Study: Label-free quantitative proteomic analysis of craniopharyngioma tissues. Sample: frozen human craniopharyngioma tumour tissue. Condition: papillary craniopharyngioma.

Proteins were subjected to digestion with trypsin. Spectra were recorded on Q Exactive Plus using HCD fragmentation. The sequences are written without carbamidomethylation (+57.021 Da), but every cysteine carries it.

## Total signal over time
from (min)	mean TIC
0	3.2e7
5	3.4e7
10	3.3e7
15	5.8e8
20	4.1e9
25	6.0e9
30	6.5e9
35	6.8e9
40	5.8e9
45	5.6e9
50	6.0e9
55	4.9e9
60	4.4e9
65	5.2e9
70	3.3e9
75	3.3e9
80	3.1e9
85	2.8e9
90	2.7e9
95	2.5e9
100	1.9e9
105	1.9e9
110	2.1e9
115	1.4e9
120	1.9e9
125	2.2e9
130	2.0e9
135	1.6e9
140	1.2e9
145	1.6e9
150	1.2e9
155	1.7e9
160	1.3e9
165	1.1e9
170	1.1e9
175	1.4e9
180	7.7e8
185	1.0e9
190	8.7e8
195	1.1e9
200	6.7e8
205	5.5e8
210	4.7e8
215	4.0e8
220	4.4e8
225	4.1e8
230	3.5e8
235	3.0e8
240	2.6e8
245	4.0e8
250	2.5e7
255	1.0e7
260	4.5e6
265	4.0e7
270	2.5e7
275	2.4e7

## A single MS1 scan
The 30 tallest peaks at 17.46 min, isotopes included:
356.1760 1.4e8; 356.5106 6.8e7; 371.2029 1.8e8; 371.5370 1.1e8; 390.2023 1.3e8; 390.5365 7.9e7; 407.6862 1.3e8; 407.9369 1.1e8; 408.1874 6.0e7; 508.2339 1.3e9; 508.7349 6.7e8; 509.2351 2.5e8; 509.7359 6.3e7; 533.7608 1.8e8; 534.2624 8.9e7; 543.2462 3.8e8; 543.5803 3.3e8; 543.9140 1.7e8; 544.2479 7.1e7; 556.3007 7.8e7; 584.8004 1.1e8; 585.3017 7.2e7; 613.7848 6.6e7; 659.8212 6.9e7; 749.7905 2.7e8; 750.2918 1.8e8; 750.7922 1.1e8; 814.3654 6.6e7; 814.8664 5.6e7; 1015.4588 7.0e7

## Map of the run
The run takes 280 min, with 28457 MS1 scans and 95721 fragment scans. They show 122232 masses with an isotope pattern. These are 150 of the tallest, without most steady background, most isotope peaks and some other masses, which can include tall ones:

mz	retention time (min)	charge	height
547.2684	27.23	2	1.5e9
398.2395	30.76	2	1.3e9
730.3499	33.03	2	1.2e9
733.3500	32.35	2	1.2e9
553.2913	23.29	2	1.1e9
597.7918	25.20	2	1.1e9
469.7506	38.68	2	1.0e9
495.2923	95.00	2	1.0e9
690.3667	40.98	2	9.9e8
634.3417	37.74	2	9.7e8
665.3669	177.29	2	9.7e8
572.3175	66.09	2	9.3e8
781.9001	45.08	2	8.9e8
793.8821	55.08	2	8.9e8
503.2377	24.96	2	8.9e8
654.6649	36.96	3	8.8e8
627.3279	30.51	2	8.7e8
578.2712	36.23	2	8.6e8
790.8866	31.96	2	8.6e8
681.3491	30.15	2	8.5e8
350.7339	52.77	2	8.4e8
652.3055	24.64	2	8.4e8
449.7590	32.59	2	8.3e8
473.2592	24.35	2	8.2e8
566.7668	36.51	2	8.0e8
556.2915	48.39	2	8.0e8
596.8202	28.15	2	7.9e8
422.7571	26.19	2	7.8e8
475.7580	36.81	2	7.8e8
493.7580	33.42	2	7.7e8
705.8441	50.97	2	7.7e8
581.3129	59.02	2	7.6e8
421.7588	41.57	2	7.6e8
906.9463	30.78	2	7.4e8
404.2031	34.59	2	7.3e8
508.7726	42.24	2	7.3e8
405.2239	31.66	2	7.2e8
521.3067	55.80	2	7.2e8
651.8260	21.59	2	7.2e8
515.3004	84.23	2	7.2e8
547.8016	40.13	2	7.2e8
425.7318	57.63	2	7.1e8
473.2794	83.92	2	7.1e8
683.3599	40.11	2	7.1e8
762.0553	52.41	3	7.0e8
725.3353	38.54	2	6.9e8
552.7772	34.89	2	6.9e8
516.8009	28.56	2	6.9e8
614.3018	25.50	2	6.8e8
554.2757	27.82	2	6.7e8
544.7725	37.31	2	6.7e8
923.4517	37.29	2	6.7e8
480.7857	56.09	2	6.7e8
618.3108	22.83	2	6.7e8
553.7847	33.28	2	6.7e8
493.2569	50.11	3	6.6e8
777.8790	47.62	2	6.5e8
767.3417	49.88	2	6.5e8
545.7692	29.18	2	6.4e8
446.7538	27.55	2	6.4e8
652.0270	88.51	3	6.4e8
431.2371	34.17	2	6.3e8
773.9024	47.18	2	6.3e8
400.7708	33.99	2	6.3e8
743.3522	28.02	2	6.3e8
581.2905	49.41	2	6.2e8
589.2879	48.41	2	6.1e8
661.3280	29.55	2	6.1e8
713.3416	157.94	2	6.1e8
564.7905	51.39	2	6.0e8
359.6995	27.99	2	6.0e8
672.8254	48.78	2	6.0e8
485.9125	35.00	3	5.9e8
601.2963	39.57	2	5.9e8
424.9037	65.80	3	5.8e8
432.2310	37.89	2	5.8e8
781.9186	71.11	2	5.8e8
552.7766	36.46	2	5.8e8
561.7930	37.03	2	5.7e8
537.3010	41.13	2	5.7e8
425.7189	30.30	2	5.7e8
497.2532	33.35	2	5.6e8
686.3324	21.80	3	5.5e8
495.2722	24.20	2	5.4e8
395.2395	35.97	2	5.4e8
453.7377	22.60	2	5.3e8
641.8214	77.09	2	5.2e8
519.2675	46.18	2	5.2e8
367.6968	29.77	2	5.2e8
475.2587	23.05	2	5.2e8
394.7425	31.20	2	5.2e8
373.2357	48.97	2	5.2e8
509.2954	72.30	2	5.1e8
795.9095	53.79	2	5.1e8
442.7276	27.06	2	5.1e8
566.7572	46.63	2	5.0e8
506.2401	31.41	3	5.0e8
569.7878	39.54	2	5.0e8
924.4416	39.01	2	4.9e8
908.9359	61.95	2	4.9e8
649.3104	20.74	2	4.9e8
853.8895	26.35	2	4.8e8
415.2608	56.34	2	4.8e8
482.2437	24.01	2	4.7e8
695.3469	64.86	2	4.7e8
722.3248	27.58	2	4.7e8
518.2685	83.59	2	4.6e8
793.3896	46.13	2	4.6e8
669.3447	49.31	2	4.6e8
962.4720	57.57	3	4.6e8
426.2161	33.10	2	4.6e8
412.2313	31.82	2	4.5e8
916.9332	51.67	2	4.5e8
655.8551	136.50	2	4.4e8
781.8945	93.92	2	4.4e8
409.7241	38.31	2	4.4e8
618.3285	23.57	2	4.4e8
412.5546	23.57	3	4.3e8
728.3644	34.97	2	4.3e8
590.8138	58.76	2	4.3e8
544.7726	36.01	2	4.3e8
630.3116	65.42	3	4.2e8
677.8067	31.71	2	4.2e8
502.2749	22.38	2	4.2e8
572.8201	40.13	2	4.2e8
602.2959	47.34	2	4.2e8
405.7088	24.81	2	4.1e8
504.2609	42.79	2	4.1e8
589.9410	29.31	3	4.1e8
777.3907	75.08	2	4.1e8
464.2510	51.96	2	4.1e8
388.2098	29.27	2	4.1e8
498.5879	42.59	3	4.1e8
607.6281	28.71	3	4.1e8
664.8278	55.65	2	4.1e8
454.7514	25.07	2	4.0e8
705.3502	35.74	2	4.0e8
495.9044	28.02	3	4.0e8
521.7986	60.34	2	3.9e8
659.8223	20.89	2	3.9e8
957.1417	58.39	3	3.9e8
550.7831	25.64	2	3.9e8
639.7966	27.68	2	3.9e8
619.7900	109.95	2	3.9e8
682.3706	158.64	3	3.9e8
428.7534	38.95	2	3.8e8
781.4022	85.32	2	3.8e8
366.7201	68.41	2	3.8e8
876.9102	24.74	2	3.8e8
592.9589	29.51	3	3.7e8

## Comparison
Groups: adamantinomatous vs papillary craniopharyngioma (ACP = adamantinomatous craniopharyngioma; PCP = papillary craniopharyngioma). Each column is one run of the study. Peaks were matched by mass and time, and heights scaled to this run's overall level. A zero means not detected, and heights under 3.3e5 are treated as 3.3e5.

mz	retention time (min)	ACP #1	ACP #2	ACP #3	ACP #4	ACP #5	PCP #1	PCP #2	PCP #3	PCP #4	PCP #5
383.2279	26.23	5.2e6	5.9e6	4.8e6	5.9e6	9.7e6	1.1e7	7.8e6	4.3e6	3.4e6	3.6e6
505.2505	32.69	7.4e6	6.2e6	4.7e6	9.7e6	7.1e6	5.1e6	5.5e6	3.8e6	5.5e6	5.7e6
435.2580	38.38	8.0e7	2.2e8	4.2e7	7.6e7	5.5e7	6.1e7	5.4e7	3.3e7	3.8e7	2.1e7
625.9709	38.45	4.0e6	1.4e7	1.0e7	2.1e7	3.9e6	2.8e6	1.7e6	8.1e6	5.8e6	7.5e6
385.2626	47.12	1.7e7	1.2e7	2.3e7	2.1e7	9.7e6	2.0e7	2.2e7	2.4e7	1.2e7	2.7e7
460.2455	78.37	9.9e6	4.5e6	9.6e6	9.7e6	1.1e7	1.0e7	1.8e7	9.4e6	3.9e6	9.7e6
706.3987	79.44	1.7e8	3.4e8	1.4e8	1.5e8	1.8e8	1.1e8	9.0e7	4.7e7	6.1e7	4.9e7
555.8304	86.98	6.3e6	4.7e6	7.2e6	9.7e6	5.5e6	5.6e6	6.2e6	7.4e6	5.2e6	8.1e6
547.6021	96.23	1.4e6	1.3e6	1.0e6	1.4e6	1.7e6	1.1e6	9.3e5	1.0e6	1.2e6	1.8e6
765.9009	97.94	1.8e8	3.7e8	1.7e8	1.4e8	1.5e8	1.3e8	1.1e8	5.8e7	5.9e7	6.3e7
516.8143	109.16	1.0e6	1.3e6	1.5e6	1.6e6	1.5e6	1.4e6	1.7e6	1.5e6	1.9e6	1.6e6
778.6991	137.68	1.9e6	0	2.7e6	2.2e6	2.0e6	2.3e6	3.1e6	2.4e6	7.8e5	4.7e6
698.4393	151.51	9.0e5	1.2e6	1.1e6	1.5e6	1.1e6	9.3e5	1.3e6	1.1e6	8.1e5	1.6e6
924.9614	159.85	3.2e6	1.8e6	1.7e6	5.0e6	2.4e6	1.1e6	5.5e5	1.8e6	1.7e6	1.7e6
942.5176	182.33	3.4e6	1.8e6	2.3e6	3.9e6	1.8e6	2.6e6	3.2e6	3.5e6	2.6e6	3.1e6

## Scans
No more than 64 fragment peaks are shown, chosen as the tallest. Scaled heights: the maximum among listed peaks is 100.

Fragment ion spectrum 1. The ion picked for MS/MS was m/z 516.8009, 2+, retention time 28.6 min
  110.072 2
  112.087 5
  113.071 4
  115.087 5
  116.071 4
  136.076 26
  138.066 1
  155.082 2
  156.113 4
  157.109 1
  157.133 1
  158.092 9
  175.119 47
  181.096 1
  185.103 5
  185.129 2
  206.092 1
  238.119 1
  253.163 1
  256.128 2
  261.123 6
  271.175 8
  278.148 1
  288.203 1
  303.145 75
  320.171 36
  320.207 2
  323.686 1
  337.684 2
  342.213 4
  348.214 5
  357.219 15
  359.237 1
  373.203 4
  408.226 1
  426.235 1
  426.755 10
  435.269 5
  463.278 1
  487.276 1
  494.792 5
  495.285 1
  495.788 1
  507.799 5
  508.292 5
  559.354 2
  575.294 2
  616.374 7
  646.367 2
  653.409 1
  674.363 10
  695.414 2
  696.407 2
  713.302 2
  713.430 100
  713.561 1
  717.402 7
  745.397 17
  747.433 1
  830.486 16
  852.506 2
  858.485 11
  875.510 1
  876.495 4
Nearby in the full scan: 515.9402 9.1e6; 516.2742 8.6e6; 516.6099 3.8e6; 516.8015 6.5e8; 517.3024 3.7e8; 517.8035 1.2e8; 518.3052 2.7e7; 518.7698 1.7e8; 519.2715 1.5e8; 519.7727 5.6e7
Possible peptides:
  YRPGTVALR, 99%
Source protein: Histone H3.1 (H3C1, P68431) (or a close relative)
Matched peaks: 112.087 immonium R-NH3, 136.076 immonium Y, 155.082 int PG, 157.109 y1-H2O, 157.133 int AL-CO, 158.092 y1-NH3, 175.119 y1, 185.129 int AL, 238.119 int PGT-H2O, 256.128 int PGT, 271.175 y2-NH3, 288.203 y2, 303.145 b2-NH3, 320.171 b2, 337.684 b6 2+, 342.213 y3-NH3, 348.214 y7-H2O 2+, 357.219 y7 2+, 359.237 y3, 373.203 b7 2+, 426.235 int PGTVA, 426.755 y8-NH3 2+, 435.269 y8 2+, 507.799 prec-H2O 2+, 508.292 prec-NH3 2+, 559.354 y5, 575.294 b5, 616.374 y6, 646.367 a6, 674.363 b6, 695.414 y7-H2O, 696.407 y7-NH3, 713.430 y7, 717.402 a7, 745.397 b7, 830.486 a8, 852.506 y8-NH3, 858.485 b8

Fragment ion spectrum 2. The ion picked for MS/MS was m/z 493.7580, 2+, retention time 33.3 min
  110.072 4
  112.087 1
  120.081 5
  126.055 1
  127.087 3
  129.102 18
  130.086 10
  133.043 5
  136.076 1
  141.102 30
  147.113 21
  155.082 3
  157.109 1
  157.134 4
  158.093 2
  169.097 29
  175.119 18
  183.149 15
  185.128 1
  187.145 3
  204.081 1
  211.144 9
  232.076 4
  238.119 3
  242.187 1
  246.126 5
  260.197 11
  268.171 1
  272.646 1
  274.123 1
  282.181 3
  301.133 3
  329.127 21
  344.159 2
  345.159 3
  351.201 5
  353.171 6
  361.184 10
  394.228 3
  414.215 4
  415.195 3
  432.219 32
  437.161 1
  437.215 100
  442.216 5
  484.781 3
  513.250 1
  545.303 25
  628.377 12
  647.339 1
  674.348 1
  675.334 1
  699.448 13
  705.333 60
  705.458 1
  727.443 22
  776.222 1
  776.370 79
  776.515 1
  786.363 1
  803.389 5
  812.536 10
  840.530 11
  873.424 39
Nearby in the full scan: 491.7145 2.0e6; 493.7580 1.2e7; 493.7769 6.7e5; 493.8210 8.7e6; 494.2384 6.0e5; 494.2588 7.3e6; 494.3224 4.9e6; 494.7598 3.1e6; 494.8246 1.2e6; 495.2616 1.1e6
Possible peptides:
  IPACIAGER, 99%
Source protein: Neutrophil defensin 3 (DEFA3, P59666) (or a close relative)
Matched peaks: 112.087 immonium R-NH3, 133.043 immonium C(cam), 141.102 int PA-CO, 157.109 y1-H2O, 157.134 int IA-CO, 158.093 y1-NH3, 169.097 int PA, 175.119 y1, 183.149 a2, 185.128 int IA, 204.081 int AC-CO, 211.144 b2, 232.076 int AC, 246.126 int CI-CO, 274.123 int CI, 282.181 b3, 329.127 int PAC, 344.159 y3-NH3, 345.159 int ACI, 353.171 y6 2+, 361.184 y3, 414.215 a4, 415.195 y4-NH3, 432.219 y4, 437.215 y8 2+, 442.216 b4, 513.250 int PACIA, 545.303 y5, 705.333 y6, 776.370 y7, 873.424 y8

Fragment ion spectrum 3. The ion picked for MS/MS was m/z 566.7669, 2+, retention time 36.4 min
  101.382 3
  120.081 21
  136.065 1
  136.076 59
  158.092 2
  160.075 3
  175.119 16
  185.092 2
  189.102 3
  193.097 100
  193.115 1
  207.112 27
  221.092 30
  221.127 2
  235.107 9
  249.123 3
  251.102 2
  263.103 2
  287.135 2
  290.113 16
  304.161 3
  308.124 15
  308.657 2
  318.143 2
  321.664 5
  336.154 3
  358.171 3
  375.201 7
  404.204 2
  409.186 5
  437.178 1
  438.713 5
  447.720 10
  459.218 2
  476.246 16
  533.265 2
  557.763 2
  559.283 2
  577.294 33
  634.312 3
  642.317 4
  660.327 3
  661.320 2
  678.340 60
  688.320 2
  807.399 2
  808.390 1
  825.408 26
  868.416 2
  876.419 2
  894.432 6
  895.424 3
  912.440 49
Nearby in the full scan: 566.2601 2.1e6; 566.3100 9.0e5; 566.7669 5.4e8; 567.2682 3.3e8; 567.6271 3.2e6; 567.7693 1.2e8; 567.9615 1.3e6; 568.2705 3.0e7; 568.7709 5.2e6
Possible peptides:
  GYSFTTTAER, 99%
Source protein: Actin, cytoplasmic 1 (ACTB, P60709) (or a close relative)
Matched peaks: 120.081 immonium F, 136.076 immonium Y, 158.092 y1-NH3, 175.119 y1, 193.097 a2, 207.112 int SF-CO, 221.092 b2, 221.127 int FT-CO, 235.107 int SF, 249.123 int FT, 251.102 int YS, 287.135 y2-NH3, 290.113 b3-H2O, 304.161 y2, 308.124 b3, 318.143 int SFT-H2O, 336.154 int SFT, 358.171 y3-NH3, 375.201 y3, 404.204 y7-H2O 2+, 437.178 b4-H2O, 447.720 y8-H2O 2+, 459.218 y4-NH3, 476.246 y4, 557.763 prec-H2O 2+, 559.283 y5-H2O, 577.294 y5, 660.327 y6-H2O, 661.320 y6-NH3, 678.340 y6, 807.399 y7-H2O, 808.390 y7-NH3, 825.408 y7, 894.432 y8-H2O, 912.440 y8

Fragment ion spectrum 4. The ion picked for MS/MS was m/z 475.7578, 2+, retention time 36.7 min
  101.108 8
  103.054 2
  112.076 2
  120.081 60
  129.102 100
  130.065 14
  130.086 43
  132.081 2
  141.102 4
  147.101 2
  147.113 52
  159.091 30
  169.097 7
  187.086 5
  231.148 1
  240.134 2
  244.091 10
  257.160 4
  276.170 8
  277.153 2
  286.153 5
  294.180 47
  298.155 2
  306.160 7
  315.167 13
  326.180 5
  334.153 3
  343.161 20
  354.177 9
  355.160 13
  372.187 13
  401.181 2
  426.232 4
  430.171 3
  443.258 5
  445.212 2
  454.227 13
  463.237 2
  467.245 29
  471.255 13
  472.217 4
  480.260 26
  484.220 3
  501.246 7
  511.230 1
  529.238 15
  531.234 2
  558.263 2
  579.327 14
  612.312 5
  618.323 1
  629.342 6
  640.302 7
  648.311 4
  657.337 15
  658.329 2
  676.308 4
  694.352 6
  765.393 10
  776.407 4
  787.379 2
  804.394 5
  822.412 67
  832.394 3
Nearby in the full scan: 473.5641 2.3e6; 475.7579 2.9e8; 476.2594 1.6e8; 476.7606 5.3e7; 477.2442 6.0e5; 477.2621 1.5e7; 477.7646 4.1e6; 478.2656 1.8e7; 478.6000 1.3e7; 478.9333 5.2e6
Possible peptides:
  KGADVWFK, 99%
Source protein: Protein S100-A8 (S100A8, P05109)
Matched peaks: 101.108 a1, 120.081 immonium F, 129.102 y1-H2O, 130.086 y1-NH3, 147.113 y1, 159.091 immonium W, 169.097 b2-NH3, 240.134 b3-NH3, 244.091 int GAD, 257.160 b3, 276.170 y2-H2O, 277.153 y2-NH3, 286.153 int VW, 294.180 y2, 306.160 int WF-CO, 334.153 int WF, 343.161 int GADV, 354.177 b4-H2O, 355.160 b4-NH3, 372.187 b4, 401.181 int DVW, 443.258 a5, 454.227 b5-NH3, 463.237 y3-NH3, 467.245 prec-NH3 2+, 471.255 b5, 472.217 int ADVW, 480.260 y3, 579.327 y4, 629.342 a6, 640.302 b6-NH3, 657.337 b6, 694.352 y5, 765.393 y6, 776.407 a7, 787.379 b7-NH3, 804.394 b7, 822.412 y7

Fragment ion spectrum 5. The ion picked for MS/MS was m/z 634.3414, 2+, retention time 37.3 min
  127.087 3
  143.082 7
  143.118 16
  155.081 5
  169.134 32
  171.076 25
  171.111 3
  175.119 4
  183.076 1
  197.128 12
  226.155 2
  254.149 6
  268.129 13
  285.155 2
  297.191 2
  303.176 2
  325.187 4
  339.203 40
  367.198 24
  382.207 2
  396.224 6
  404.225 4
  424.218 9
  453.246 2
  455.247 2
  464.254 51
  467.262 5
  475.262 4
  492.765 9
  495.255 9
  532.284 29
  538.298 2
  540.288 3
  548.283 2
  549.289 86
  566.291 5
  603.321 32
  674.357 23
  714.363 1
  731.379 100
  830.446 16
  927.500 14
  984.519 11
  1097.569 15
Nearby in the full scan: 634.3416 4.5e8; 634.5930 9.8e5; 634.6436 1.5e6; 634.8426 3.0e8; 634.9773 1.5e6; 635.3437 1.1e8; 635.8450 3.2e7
Possible peptides:
  GIP[Oxidation]GPVGAAGATGAR, 90%
Source protein: Collagen alpha-2(I) chain (COL1A2, P08123)
Matched peaks: 127.087 int GP-CO, 143.082 int AA, 143.118 a2, 155.081 int GP, 169.134 int PV-CO, 171.076 int P[Oxidation]G, 171.111 b2, 175.119 y1, 197.128 int PV, 254.149 int GPV, 268.129 int P[Oxidation]GP, 303.176 y3, 325.187 int PVGA, 367.198 int P[Oxidation]GPV, 396.224 int PVGAA, 404.225 y4, 424.218 int P[Oxidation]GPVG, 453.246 int PVGAAG, 455.247 y11-H2O 2+, 464.254 y11 2+, 475.262 y5, 492.765 y12 2+, 495.255 int P[Oxidation]GPVGA, 532.284 y6, 540.288 y13-H2O 2+, 549.289 y13 2+, 603.321 y7, 674.357 y8, 731.379 y9, 830.446 y10, 927.500 y11, 984.519 y12, 1097.569 y13

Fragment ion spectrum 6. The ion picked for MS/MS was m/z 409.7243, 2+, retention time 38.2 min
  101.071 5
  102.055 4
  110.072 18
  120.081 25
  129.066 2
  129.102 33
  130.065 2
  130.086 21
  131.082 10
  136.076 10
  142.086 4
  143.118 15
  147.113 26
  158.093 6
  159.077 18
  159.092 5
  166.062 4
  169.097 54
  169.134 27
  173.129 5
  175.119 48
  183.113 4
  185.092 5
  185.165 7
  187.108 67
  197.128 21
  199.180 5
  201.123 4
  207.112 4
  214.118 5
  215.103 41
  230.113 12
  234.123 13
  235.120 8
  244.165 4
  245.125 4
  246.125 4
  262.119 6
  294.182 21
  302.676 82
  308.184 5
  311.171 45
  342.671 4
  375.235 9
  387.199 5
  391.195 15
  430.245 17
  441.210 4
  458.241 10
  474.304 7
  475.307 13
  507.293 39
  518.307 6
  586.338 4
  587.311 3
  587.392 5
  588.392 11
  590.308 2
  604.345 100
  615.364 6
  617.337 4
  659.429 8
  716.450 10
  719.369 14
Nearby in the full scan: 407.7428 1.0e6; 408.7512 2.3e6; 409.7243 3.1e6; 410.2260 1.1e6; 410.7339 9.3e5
Possible peptides:
  VDPVNFK, 95%
Source protein: Hemoglobin subunit alpha (HBA1, P69905) (or a close relative)
Matched peaks: 120.081 immonium F, 129.102 y1-H2O, 130.086 y1-NH3, 147.113 y1, 169.134 int PV-CO, 187.108 a2, 197.128 int PV, 214.118 int VN, 215.103 b2, 234.123 int NF-CO, 262.119 int NF, 294.182 y2, 302.676 y5 2+, 311.171 int PVN, 391.195 y3-NH3, 458.241 int PVNF, 507.293 y4, 604.345 y5, 719.369 y6

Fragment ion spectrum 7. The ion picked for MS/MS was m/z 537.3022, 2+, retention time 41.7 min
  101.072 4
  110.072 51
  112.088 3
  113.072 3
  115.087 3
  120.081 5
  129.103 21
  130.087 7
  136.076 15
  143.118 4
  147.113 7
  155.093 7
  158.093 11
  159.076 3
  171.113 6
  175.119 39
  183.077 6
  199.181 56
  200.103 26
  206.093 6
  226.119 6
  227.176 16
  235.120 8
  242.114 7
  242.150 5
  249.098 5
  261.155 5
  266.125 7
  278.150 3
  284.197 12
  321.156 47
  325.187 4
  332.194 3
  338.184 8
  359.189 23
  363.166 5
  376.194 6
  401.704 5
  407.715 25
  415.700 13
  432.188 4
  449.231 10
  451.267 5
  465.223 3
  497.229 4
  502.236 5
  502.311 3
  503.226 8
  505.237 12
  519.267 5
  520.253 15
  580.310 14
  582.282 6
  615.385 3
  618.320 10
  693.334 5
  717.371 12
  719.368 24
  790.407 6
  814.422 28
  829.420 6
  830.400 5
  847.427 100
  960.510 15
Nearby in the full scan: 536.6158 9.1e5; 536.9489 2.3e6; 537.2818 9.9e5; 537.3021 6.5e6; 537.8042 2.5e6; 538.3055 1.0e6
Possible peptides:
  ILGATIENSR, 99%
Source protein: Keratin, type I cytoskeletal 19 (KRT19, P08727) (or a close relative)
Matched peaks: 112.088 immonium R-NH3, 143.118 int LG-CO, 158.093 y1-NH3, 171.113 int LG, 175.119 y1, 199.181 a2, 227.176 b2, 242.150 int LGA, 284.197 b3, 376.194 y3, 415.700 y8-NH3 2+, 505.237 y4, 618.320 y5, 719.368 y6, 790.407 y7, 829.420 y8-H2O, 830.400 y8-NH3, 847.427 y8, 960.510 y9
Probably co-isolated: HQAQIDHYLGLANK (3+, m/z 536.62): 147.113 y1, 261.155 y2, 266.125 b2, 332.194 y3, 465.223 b4, 615.385 y6, 693.334 b6

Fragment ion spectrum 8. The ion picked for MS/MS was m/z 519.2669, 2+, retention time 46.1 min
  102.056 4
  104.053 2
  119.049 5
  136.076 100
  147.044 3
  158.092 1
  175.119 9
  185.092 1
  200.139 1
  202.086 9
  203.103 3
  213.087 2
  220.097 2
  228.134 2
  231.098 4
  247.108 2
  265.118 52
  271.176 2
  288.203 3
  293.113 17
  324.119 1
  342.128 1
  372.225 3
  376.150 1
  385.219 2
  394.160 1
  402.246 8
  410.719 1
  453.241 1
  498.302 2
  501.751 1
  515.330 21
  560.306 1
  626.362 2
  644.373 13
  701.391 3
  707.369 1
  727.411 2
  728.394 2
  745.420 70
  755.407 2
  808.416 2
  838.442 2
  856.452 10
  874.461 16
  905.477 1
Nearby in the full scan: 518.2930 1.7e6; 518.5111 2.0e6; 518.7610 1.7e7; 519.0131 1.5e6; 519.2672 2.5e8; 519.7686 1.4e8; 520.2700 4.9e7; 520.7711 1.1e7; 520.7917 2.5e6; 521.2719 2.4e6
Possible peptides:
  YETELNLR, 99%
Source protein: Keratin, type I cytoskeletal 14 (KRT14, P02533) (or a close relative)
Matched peaks: 102.056 immonium E, 136.076 immonium Y, 158.092 y1-NH3, 175.119 y1, 200.139 int LN-CO, 203.103 int ET-CO, 213.087 int ET-H2O, 228.134 int LN, 231.098 int ET, 265.118 a2, 271.176 y2-NH3, 288.203 y2, 293.113 b2, 376.150 b3-H2O, 385.219 y3-NH3, 394.160 b3, 402.246 y3, 498.302 y4-NH3, 515.330 y4, 626.362 y5-H2O, 644.373 y5, 727.411 y6-H2O, 728.394 y6-NH3, 745.420 y6, 856.452 y7-H2O, 874.461 y7

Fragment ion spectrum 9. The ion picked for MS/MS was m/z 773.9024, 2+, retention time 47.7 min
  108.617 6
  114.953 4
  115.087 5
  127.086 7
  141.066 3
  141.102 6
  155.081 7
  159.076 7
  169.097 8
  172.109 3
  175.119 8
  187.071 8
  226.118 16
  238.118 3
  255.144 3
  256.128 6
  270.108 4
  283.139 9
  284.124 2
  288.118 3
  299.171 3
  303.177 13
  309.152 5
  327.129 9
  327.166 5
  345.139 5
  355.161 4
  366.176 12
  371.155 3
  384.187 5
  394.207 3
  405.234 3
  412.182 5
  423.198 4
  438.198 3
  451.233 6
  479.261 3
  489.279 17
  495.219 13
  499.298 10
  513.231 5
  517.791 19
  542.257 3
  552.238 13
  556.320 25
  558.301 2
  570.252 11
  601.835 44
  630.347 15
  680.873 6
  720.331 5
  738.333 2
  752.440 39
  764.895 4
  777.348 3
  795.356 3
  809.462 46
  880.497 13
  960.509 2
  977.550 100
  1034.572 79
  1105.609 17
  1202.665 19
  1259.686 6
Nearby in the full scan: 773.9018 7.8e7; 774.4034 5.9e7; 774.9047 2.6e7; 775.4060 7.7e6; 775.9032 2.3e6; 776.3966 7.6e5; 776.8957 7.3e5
Possible peptides:
  GETGPAGPAGPVGPVGAR, 99%
Source protein: Collagen alpha-1(I) chain (COL1A1, P02452)
Matched peaks: 127.086 int GP-CO, 141.102 int PA-CO, 155.081 int GP, 159.076 a2, 169.097 int PA, 175.119 y1, 187.071 b2, 226.118 int GPA, 238.118 int TGP-H2O, 256.128 int TGP, 270.108 b3-H2O, 283.139 int GPAG, 288.118 b3, 303.177 y3, 327.129 b4-H2O, 327.166 int TGPA, 345.139 b4, 394.207 int PAGPA, 405.234 y9 2+, 451.233 int PAGPAG, 479.261 int PAGPVG, 489.279 y11 2+, 495.219 b6-H2O, 499.298 y5, 513.231 b6, 517.791 y12 2+, 542.257 a7, 552.238 b7-H2O, 556.320 y6, 570.252 b7, 601.835 y14 2+, 630.347 y15 2+, 680.873 y16 2+, 720.331 b9-H2O, 738.333 b9, 752.440 y8, 764.895 prec-H2O 2+, 777.348 b10-H2O, 795.356 b10, 809.462 y9, 880.497 y10, 977.550 y11, 1034.572 y12, 1105.609 y13, 1202.665 y14, 1259.686 y15

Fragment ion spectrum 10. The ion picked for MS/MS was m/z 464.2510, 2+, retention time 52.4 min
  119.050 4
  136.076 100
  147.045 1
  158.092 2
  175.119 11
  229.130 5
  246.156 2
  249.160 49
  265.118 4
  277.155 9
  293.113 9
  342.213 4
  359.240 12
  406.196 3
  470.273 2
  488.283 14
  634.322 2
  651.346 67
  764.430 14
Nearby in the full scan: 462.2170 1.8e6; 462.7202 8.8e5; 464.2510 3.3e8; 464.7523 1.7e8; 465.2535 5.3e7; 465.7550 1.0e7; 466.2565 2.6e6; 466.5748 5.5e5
Possible peptides:
  YLYEIAR, 99%
Source protein: Albumin (ALB, P02768)
Matched peaks: 136.076 immonium Y, 158.092 y1-NH3, 175.119 y1, 229.130 y2-NH3, 246.156 y2, 249.160 a2, 265.118 int YE-CO, 277.155 b2, 293.113 int YE, 342.213 y3-NH3, 359.240 y3, 406.196 int LYE, 470.273 y4-H2O, 488.283 y4, 634.322 y5-NH3, 651.346 y5, 764.430 y6

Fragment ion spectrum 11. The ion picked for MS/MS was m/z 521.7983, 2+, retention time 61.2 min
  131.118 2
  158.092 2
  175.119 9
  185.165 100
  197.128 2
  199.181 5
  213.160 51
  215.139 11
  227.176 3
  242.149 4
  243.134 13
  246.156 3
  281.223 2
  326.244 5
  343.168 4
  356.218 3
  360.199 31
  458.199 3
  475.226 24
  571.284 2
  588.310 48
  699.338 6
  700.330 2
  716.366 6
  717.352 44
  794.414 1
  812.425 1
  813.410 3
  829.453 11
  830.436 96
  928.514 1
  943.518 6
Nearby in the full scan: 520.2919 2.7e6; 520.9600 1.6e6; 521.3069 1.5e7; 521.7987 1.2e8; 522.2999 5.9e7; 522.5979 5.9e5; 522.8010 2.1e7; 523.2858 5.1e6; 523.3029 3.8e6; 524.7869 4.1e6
Possible peptides:
  VILEIDNAR, 99%
Source protein: Keratin, type I cytoskeletal 13 (KRT13, P13646) (or a close relative)
Matched peaks: 158.092 y1-NH3, 175.119 y1, 185.165 a2, 199.181 int IL-CO, 213.160 b2, 215.139 int LE-CO, 227.176 int IL, 243.134 int LE, 246.156 y2, 326.244 b3, 343.168 y3-NH3, 356.218 int ILE, 360.199 y3, 458.199 y4-NH3, 475.226 y4, 571.284 y5-NH3, 588.310 y5, 699.338 y6-H2O, 700.330 y6-NH3, 717.352 y6, 812.425 y7-H2O, 813.410 y7-NH3, 830.436 y7, 943.518 y8

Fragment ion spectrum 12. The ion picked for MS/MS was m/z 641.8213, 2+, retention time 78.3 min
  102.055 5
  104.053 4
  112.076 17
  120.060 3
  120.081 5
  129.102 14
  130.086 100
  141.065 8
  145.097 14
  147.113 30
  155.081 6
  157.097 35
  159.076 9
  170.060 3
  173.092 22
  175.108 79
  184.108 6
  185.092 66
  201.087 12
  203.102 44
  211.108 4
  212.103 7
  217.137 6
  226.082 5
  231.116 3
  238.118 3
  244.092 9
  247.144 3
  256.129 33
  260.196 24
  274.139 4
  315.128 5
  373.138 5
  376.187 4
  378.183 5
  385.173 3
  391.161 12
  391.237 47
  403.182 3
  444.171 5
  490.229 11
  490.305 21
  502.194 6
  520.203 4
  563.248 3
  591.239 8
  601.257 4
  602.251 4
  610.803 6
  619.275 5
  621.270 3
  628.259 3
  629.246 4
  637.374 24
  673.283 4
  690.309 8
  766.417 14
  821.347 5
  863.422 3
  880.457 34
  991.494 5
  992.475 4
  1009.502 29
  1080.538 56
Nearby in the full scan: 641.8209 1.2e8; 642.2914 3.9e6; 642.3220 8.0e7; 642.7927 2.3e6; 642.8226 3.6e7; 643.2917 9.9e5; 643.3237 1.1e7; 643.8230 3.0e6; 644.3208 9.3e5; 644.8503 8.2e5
Possible peptides:
  TTAENEFVMLK, 99%
Source protein: Keratin, type II cytoskeletal 5 (KRT5, P13647) (or a close relative)
Matched peaks: 102.055 immonium E, 104.053 immonium M, 120.081 immonium F, 129.102 y1-H2O, 130.086 y1-NH3, 145.097 int TA-CO, 147.113 y1, 155.081 int TA-H2O, 173.092 int TA, 175.108 a2, 185.092 b2-H2O, 201.087 int AE, 203.102 b2, 226.082 int EN-H2O, 231.116 int VM, 244.092 int EN, 247.144 int FV, 256.129 b3-H2O, 260.196 y2, 274.139 b3, 315.128 int AEN, 373.138 int ENE, 376.187 int EFV, 378.183 int FVM, 385.173 b4-H2O, 391.161 int NEF, 391.237 y3, 403.182 b4, 444.171 int AENE, 490.229 int NEFV, 490.305 y4, 520.203 int ENEF, 628.259 b6-H2O, 629.246 b6-NH3, 637.374 y5, 766.417 y6, 880.457 y7, 991.494 y8-H2O, 992.475 y8-NH3, 1009.502 y8, 1080.538 y9

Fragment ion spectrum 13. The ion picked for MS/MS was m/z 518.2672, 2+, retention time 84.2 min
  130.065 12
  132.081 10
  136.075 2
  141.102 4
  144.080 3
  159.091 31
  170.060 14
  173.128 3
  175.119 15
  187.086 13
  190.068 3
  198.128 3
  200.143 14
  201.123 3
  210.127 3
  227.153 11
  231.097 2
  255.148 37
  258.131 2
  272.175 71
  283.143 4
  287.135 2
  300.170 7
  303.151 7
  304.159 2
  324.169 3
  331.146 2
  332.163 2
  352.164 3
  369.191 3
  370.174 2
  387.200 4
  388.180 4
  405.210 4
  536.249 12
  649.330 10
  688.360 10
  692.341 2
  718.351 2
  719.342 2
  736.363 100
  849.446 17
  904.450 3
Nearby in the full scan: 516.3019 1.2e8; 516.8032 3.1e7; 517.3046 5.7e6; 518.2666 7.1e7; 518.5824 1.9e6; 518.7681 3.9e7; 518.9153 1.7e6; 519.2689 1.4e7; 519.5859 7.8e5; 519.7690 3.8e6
Possible peptides:
  WISIMTER, 99%
Source protein: Annexin A2 (ANXA2, P07355) (or a close relative)
Matched peaks: 159.091 immonium W, 173.128 int IS-CO, 175.119 y1, 201.123 int IS, 231.097 int TE, 272.175 a2, 287.135 y2-NH3, 300.170 b2, 304.159 y2, 332.163 int SIM, 369.191 b3-H2O, 387.200 b3, 388.180 y3-NH3, 405.210 y3, 536.249 y4, 649.330 y5, 718.351 y6-H2O, 719.342 y6-NH3, 736.363 y6, 849.446 y7

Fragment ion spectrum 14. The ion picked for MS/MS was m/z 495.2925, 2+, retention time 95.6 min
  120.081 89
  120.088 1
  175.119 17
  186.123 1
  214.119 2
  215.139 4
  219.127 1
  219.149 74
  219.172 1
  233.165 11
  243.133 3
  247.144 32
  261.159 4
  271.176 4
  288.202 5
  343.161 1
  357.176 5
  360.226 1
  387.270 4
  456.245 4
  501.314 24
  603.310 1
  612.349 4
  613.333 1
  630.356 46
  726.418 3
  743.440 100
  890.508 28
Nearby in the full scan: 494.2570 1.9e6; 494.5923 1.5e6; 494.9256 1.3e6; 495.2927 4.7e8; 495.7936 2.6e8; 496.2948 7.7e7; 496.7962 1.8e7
Possible peptides:
  VFLENVIR, 99%
Source protein: Histone H4 (H4C1, P62805)
Matched peaks: 120.081 immonium F, 175.119 y1, 186.123 int NV-CO, 214.119 int NV, 215.139 int LE-CO, 219.149 a2, 233.165 int FL-CO, 243.133 int LE, 247.144 b2, 261.159 int FL, 271.176 y2-NH3, 288.202 y2, 343.161 int ENV, 357.176 int LEN, 360.226 b3, 387.270 y3, 456.245 int LENV, 501.314 y4, 603.310 b5, 612.349 y5-H2O, 613.333 y5-NH3, 630.356 y5, 726.418 y6-NH3, 743.440 y6, 890.508 y7

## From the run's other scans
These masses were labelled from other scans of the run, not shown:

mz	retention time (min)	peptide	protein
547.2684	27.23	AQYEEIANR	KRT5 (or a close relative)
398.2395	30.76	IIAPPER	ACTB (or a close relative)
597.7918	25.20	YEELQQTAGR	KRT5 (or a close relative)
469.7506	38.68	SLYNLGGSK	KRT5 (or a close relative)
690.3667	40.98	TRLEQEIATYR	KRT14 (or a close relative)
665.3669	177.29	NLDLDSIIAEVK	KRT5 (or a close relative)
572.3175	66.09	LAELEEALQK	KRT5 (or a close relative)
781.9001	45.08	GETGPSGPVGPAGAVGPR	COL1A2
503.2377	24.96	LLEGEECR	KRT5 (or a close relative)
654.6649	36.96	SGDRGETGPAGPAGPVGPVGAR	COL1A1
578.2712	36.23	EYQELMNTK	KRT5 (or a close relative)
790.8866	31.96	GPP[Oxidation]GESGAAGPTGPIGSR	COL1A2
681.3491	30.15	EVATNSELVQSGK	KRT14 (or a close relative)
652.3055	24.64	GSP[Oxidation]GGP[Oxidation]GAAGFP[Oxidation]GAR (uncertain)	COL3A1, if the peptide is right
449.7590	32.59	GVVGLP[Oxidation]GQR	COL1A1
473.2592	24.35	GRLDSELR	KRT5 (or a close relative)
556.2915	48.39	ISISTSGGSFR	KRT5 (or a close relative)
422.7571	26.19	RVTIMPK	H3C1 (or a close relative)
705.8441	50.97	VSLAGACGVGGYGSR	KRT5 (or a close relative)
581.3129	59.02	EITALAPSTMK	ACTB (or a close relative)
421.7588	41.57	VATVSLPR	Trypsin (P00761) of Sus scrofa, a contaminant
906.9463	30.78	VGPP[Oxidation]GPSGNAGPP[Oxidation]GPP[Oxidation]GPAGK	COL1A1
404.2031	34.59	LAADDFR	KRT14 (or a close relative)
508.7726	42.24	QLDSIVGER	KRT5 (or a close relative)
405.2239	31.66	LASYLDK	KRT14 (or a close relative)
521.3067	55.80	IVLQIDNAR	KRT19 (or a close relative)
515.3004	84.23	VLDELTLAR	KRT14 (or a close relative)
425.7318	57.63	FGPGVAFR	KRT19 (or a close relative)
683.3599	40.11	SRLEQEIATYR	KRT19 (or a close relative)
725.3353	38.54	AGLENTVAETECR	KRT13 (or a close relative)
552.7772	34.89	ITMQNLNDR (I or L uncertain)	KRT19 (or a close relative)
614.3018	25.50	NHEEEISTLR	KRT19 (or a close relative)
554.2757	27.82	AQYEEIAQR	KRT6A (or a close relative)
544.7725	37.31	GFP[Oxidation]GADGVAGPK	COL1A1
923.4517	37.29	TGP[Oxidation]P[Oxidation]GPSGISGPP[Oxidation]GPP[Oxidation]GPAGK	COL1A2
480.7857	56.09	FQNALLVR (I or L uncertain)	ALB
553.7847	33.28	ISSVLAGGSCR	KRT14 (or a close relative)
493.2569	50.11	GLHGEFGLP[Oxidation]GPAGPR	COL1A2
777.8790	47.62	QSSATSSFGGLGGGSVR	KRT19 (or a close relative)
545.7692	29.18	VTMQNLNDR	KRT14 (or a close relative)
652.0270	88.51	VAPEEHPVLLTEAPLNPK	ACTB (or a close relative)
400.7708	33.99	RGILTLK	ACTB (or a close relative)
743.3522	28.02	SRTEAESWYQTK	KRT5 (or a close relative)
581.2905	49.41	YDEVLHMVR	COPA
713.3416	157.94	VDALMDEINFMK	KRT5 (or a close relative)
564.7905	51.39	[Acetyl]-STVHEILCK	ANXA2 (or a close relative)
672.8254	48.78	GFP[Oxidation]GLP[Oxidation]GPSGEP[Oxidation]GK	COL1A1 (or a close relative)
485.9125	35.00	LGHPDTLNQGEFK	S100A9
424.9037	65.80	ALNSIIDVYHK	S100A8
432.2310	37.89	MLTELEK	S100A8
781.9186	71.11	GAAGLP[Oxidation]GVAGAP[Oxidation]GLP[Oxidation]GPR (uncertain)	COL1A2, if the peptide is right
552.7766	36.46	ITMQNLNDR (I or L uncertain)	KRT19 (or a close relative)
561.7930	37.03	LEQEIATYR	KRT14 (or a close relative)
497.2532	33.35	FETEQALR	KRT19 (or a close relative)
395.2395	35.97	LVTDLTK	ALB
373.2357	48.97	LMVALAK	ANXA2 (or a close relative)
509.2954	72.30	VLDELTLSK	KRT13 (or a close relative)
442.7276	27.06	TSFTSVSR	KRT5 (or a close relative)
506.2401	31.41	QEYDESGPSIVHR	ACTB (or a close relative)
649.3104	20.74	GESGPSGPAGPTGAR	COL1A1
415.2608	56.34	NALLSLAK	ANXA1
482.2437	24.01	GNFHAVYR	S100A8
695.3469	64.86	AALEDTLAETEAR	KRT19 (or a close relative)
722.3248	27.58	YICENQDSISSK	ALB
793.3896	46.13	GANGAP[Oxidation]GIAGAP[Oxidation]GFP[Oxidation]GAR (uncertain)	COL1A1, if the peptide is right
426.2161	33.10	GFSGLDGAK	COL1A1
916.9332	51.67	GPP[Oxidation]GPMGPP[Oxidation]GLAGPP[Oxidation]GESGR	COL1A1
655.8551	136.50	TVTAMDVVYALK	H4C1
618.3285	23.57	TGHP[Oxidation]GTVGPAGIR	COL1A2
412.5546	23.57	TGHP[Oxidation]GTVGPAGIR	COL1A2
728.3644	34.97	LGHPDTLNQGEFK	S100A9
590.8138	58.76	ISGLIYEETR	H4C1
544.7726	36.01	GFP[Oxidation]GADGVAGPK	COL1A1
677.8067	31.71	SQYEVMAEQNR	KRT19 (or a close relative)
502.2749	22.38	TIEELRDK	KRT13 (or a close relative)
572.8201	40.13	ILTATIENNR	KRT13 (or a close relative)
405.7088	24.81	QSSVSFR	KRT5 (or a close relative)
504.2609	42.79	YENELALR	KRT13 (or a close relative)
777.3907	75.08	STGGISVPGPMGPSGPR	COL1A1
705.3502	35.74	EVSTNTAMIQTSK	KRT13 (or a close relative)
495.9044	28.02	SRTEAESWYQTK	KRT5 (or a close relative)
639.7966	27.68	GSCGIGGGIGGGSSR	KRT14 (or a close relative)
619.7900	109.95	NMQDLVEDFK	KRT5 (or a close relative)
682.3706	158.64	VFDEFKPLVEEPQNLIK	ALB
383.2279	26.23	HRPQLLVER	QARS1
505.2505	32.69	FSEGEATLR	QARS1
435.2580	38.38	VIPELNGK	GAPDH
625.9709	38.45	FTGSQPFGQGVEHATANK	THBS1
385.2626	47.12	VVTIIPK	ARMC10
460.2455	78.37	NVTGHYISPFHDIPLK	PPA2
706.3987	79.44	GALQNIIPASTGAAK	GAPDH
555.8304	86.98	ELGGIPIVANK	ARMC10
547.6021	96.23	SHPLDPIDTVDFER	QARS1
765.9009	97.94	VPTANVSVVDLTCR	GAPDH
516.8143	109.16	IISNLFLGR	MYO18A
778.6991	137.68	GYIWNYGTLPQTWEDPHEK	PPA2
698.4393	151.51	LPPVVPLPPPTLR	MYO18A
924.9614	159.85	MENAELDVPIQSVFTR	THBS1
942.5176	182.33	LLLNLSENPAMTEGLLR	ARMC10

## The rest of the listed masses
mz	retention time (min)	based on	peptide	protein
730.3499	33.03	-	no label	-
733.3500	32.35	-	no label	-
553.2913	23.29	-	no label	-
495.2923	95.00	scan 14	VFLENVIR	H4C1
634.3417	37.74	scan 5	GIP[Oxidation]GPVGAAGATGAR	COL1A2
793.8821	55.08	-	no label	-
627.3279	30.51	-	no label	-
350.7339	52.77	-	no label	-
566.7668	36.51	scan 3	GYSFTTTAER	ACTB (or a close relative)
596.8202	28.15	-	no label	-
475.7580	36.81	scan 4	KGADVWFK	S100A8
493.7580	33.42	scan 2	IPACIAGER	DEFA3 (or a close relative)
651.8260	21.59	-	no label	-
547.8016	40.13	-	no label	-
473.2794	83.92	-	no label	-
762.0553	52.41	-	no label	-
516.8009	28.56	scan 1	YRPGTVALR	H3C1 (or a close relative)
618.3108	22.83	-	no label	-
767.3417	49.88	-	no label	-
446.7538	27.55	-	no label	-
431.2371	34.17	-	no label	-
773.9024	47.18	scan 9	GETGPAGPAGPVGPVGAR	COL1A1
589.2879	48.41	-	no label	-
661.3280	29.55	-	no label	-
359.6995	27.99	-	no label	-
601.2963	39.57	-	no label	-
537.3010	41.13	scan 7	ILGATIENSR	KRT19 (or a close relative)
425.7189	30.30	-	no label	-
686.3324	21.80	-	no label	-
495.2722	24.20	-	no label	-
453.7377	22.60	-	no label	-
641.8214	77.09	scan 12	TTAENEFVMLK	KRT5 (or a close relative)
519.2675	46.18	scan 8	YETELNLR	KRT14 (or a close relative)
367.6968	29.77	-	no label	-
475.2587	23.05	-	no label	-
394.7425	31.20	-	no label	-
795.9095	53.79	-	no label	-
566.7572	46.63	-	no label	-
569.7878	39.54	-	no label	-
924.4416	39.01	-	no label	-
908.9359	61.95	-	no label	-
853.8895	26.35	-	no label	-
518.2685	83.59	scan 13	WISIMTER	ANXA2 (or a close relative)
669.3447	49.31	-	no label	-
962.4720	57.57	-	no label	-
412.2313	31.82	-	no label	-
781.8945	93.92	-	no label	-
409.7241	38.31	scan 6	VDPVNFK	HBA1 (or a close relative)
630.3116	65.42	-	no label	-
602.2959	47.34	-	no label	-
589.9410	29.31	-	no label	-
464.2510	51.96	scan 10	YLYEIAR	ALB
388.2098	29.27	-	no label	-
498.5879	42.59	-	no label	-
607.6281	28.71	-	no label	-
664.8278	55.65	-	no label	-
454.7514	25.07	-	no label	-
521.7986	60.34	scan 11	VILEIDNAR	KRT13 (or a close relative)
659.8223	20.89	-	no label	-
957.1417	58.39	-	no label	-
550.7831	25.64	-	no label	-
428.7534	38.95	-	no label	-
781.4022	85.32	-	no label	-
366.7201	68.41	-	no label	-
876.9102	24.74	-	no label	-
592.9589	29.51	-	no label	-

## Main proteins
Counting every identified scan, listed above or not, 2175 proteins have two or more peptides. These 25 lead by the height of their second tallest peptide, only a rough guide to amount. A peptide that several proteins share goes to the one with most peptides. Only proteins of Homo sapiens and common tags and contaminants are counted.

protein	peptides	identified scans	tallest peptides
Keratin, type II cytoskeletal 5 (KRT5, P13647)	86	733	1.5e9 1.4e9 1.3e9
Collagen alpha-2(I) chain (COL1A2, P08123)	44	126	9.7e8 8.9e8 8.6e8
Keratin, type I cytoskeletal 14 (KRT14, P02533)	70	909	9.9e8 8.5e8 7.3e8
Collagen alpha-1(I) chain (COL1A1, P02452)	52	216	8.8e8 8.3e8 7.4e8
Histone H2AX (H2AX, P16104) (or a close relative)	10	46	9.2e8 8.3e8 2.8e8
Actin, cytoplasmic 1 (ACTB, P60709)	56	571	1.3e9 8.0e8 7.6e8
Protein S100-A8 (S100A8, P05109)	11	67	8.7e8 7.8e8 5.8e8
Histone H3.1 (H3C1, P68431)	14	25	8.8e8 7.8e8 6.9e8
Keratin, type I cytoskeletal 19 (KRT19, P08727)	53	743	7.2e8 7.1e8 7.1e8
Histone H4 (H4C1, P62805)	17	162	1.0e9 6.8e8 4.4e8
Albumin (ALB, P02768)	80	664	7.6e8 6.7e8 6.3e8
Annexin A2 (ANXA2, P07355)	48	523	7.3e8 6.0e8 5.2e8
Keratin, type II cytoskeletal 6A (KRT6A, P02538)	39	192	6.7e8 6.0e8 3.9e8
Keratin, type I cytoskeletal 13 (KRT13, P13646)	35	250	6.9e8 5.1e8 4.6e8
Annexin A1 (ANXA1, P04083)	37	320	4.8e8 3.6e8 3.5e8
Hemoglobin subunit beta (HBB, P68871)	14	106	5.1e8 3.6e8 3.0e8
Neutrophil defensin 3 (DEFA3, P59666) (or a close relative)	3	6	7.7e8 3.6e8 3.9e7
Collagen alpha-1(III) chain (COL3A1, P02461)	43	104	8.4e8 3.4e8 2.3e8
Protein S100-A9 (S100A9, P06702)	14	167	5.9e8 3.2e8 2.8e8
Histone H2B type 1-D (H2BC5, P58876) (or a close relative)	9	67	9.2e8 3.1e8 2.8e8
ATP synthase F(1) complex subunit alpha, mitochondrial (ATP5F1A, P25705)	35	242	3.0e8 2.7e8 1.9e8
Periostin (POSTN, Q15063)	69	395	2.8e8 2.4e8 1.8e8
Immunoglobulin gamma-1 heavy chain (P0DOX5)	34	211	6.5e8 2.4e8 2.4e8
Hemoglobin subunit alpha (HBA1, P69905)	12	81	4.4e8 2.4e8 2.1e8
Immunoglobulin heavy constant alpha 1 (IGHA1, P01876)	16	56	3.0e8 2.4e8 1.1e8

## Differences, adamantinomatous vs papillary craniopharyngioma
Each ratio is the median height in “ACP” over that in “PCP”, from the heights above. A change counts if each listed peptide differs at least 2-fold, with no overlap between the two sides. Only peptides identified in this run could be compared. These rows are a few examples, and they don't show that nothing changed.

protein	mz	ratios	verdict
Glyceraldehyde-3-phosphate dehydrogenase (GAPDH, P04406)	765.9009, 706.3987, 435.2580	2.7, 2.8, 2	no clear change
Thrombospondin-1 (THBS1, P07996)	625.9709, 924.9614	1.7, 1.4	no clear change
Glutamine--tRNA ligase (QARS1, P47897)	383.2279, 505.2505, 547.6021	1.4, 1.3, 1.3	no clear change
Unconventional myosin-XVIIIa (MYO18A, Q92614)	516.8143, 698.4393	0.94, 1	no clear change
Inorganic pyrophosphatase 2, mitochondrial (PPA2, Q9H2U2)	460.2455, 778.6991	1, 0.83	no clear change
Armadillo repeat-containing protein 10 (ARMC10, Q8N2F6)	385.2626, 555.8304, 942.5176	0.77, 1, 0.74	no clear change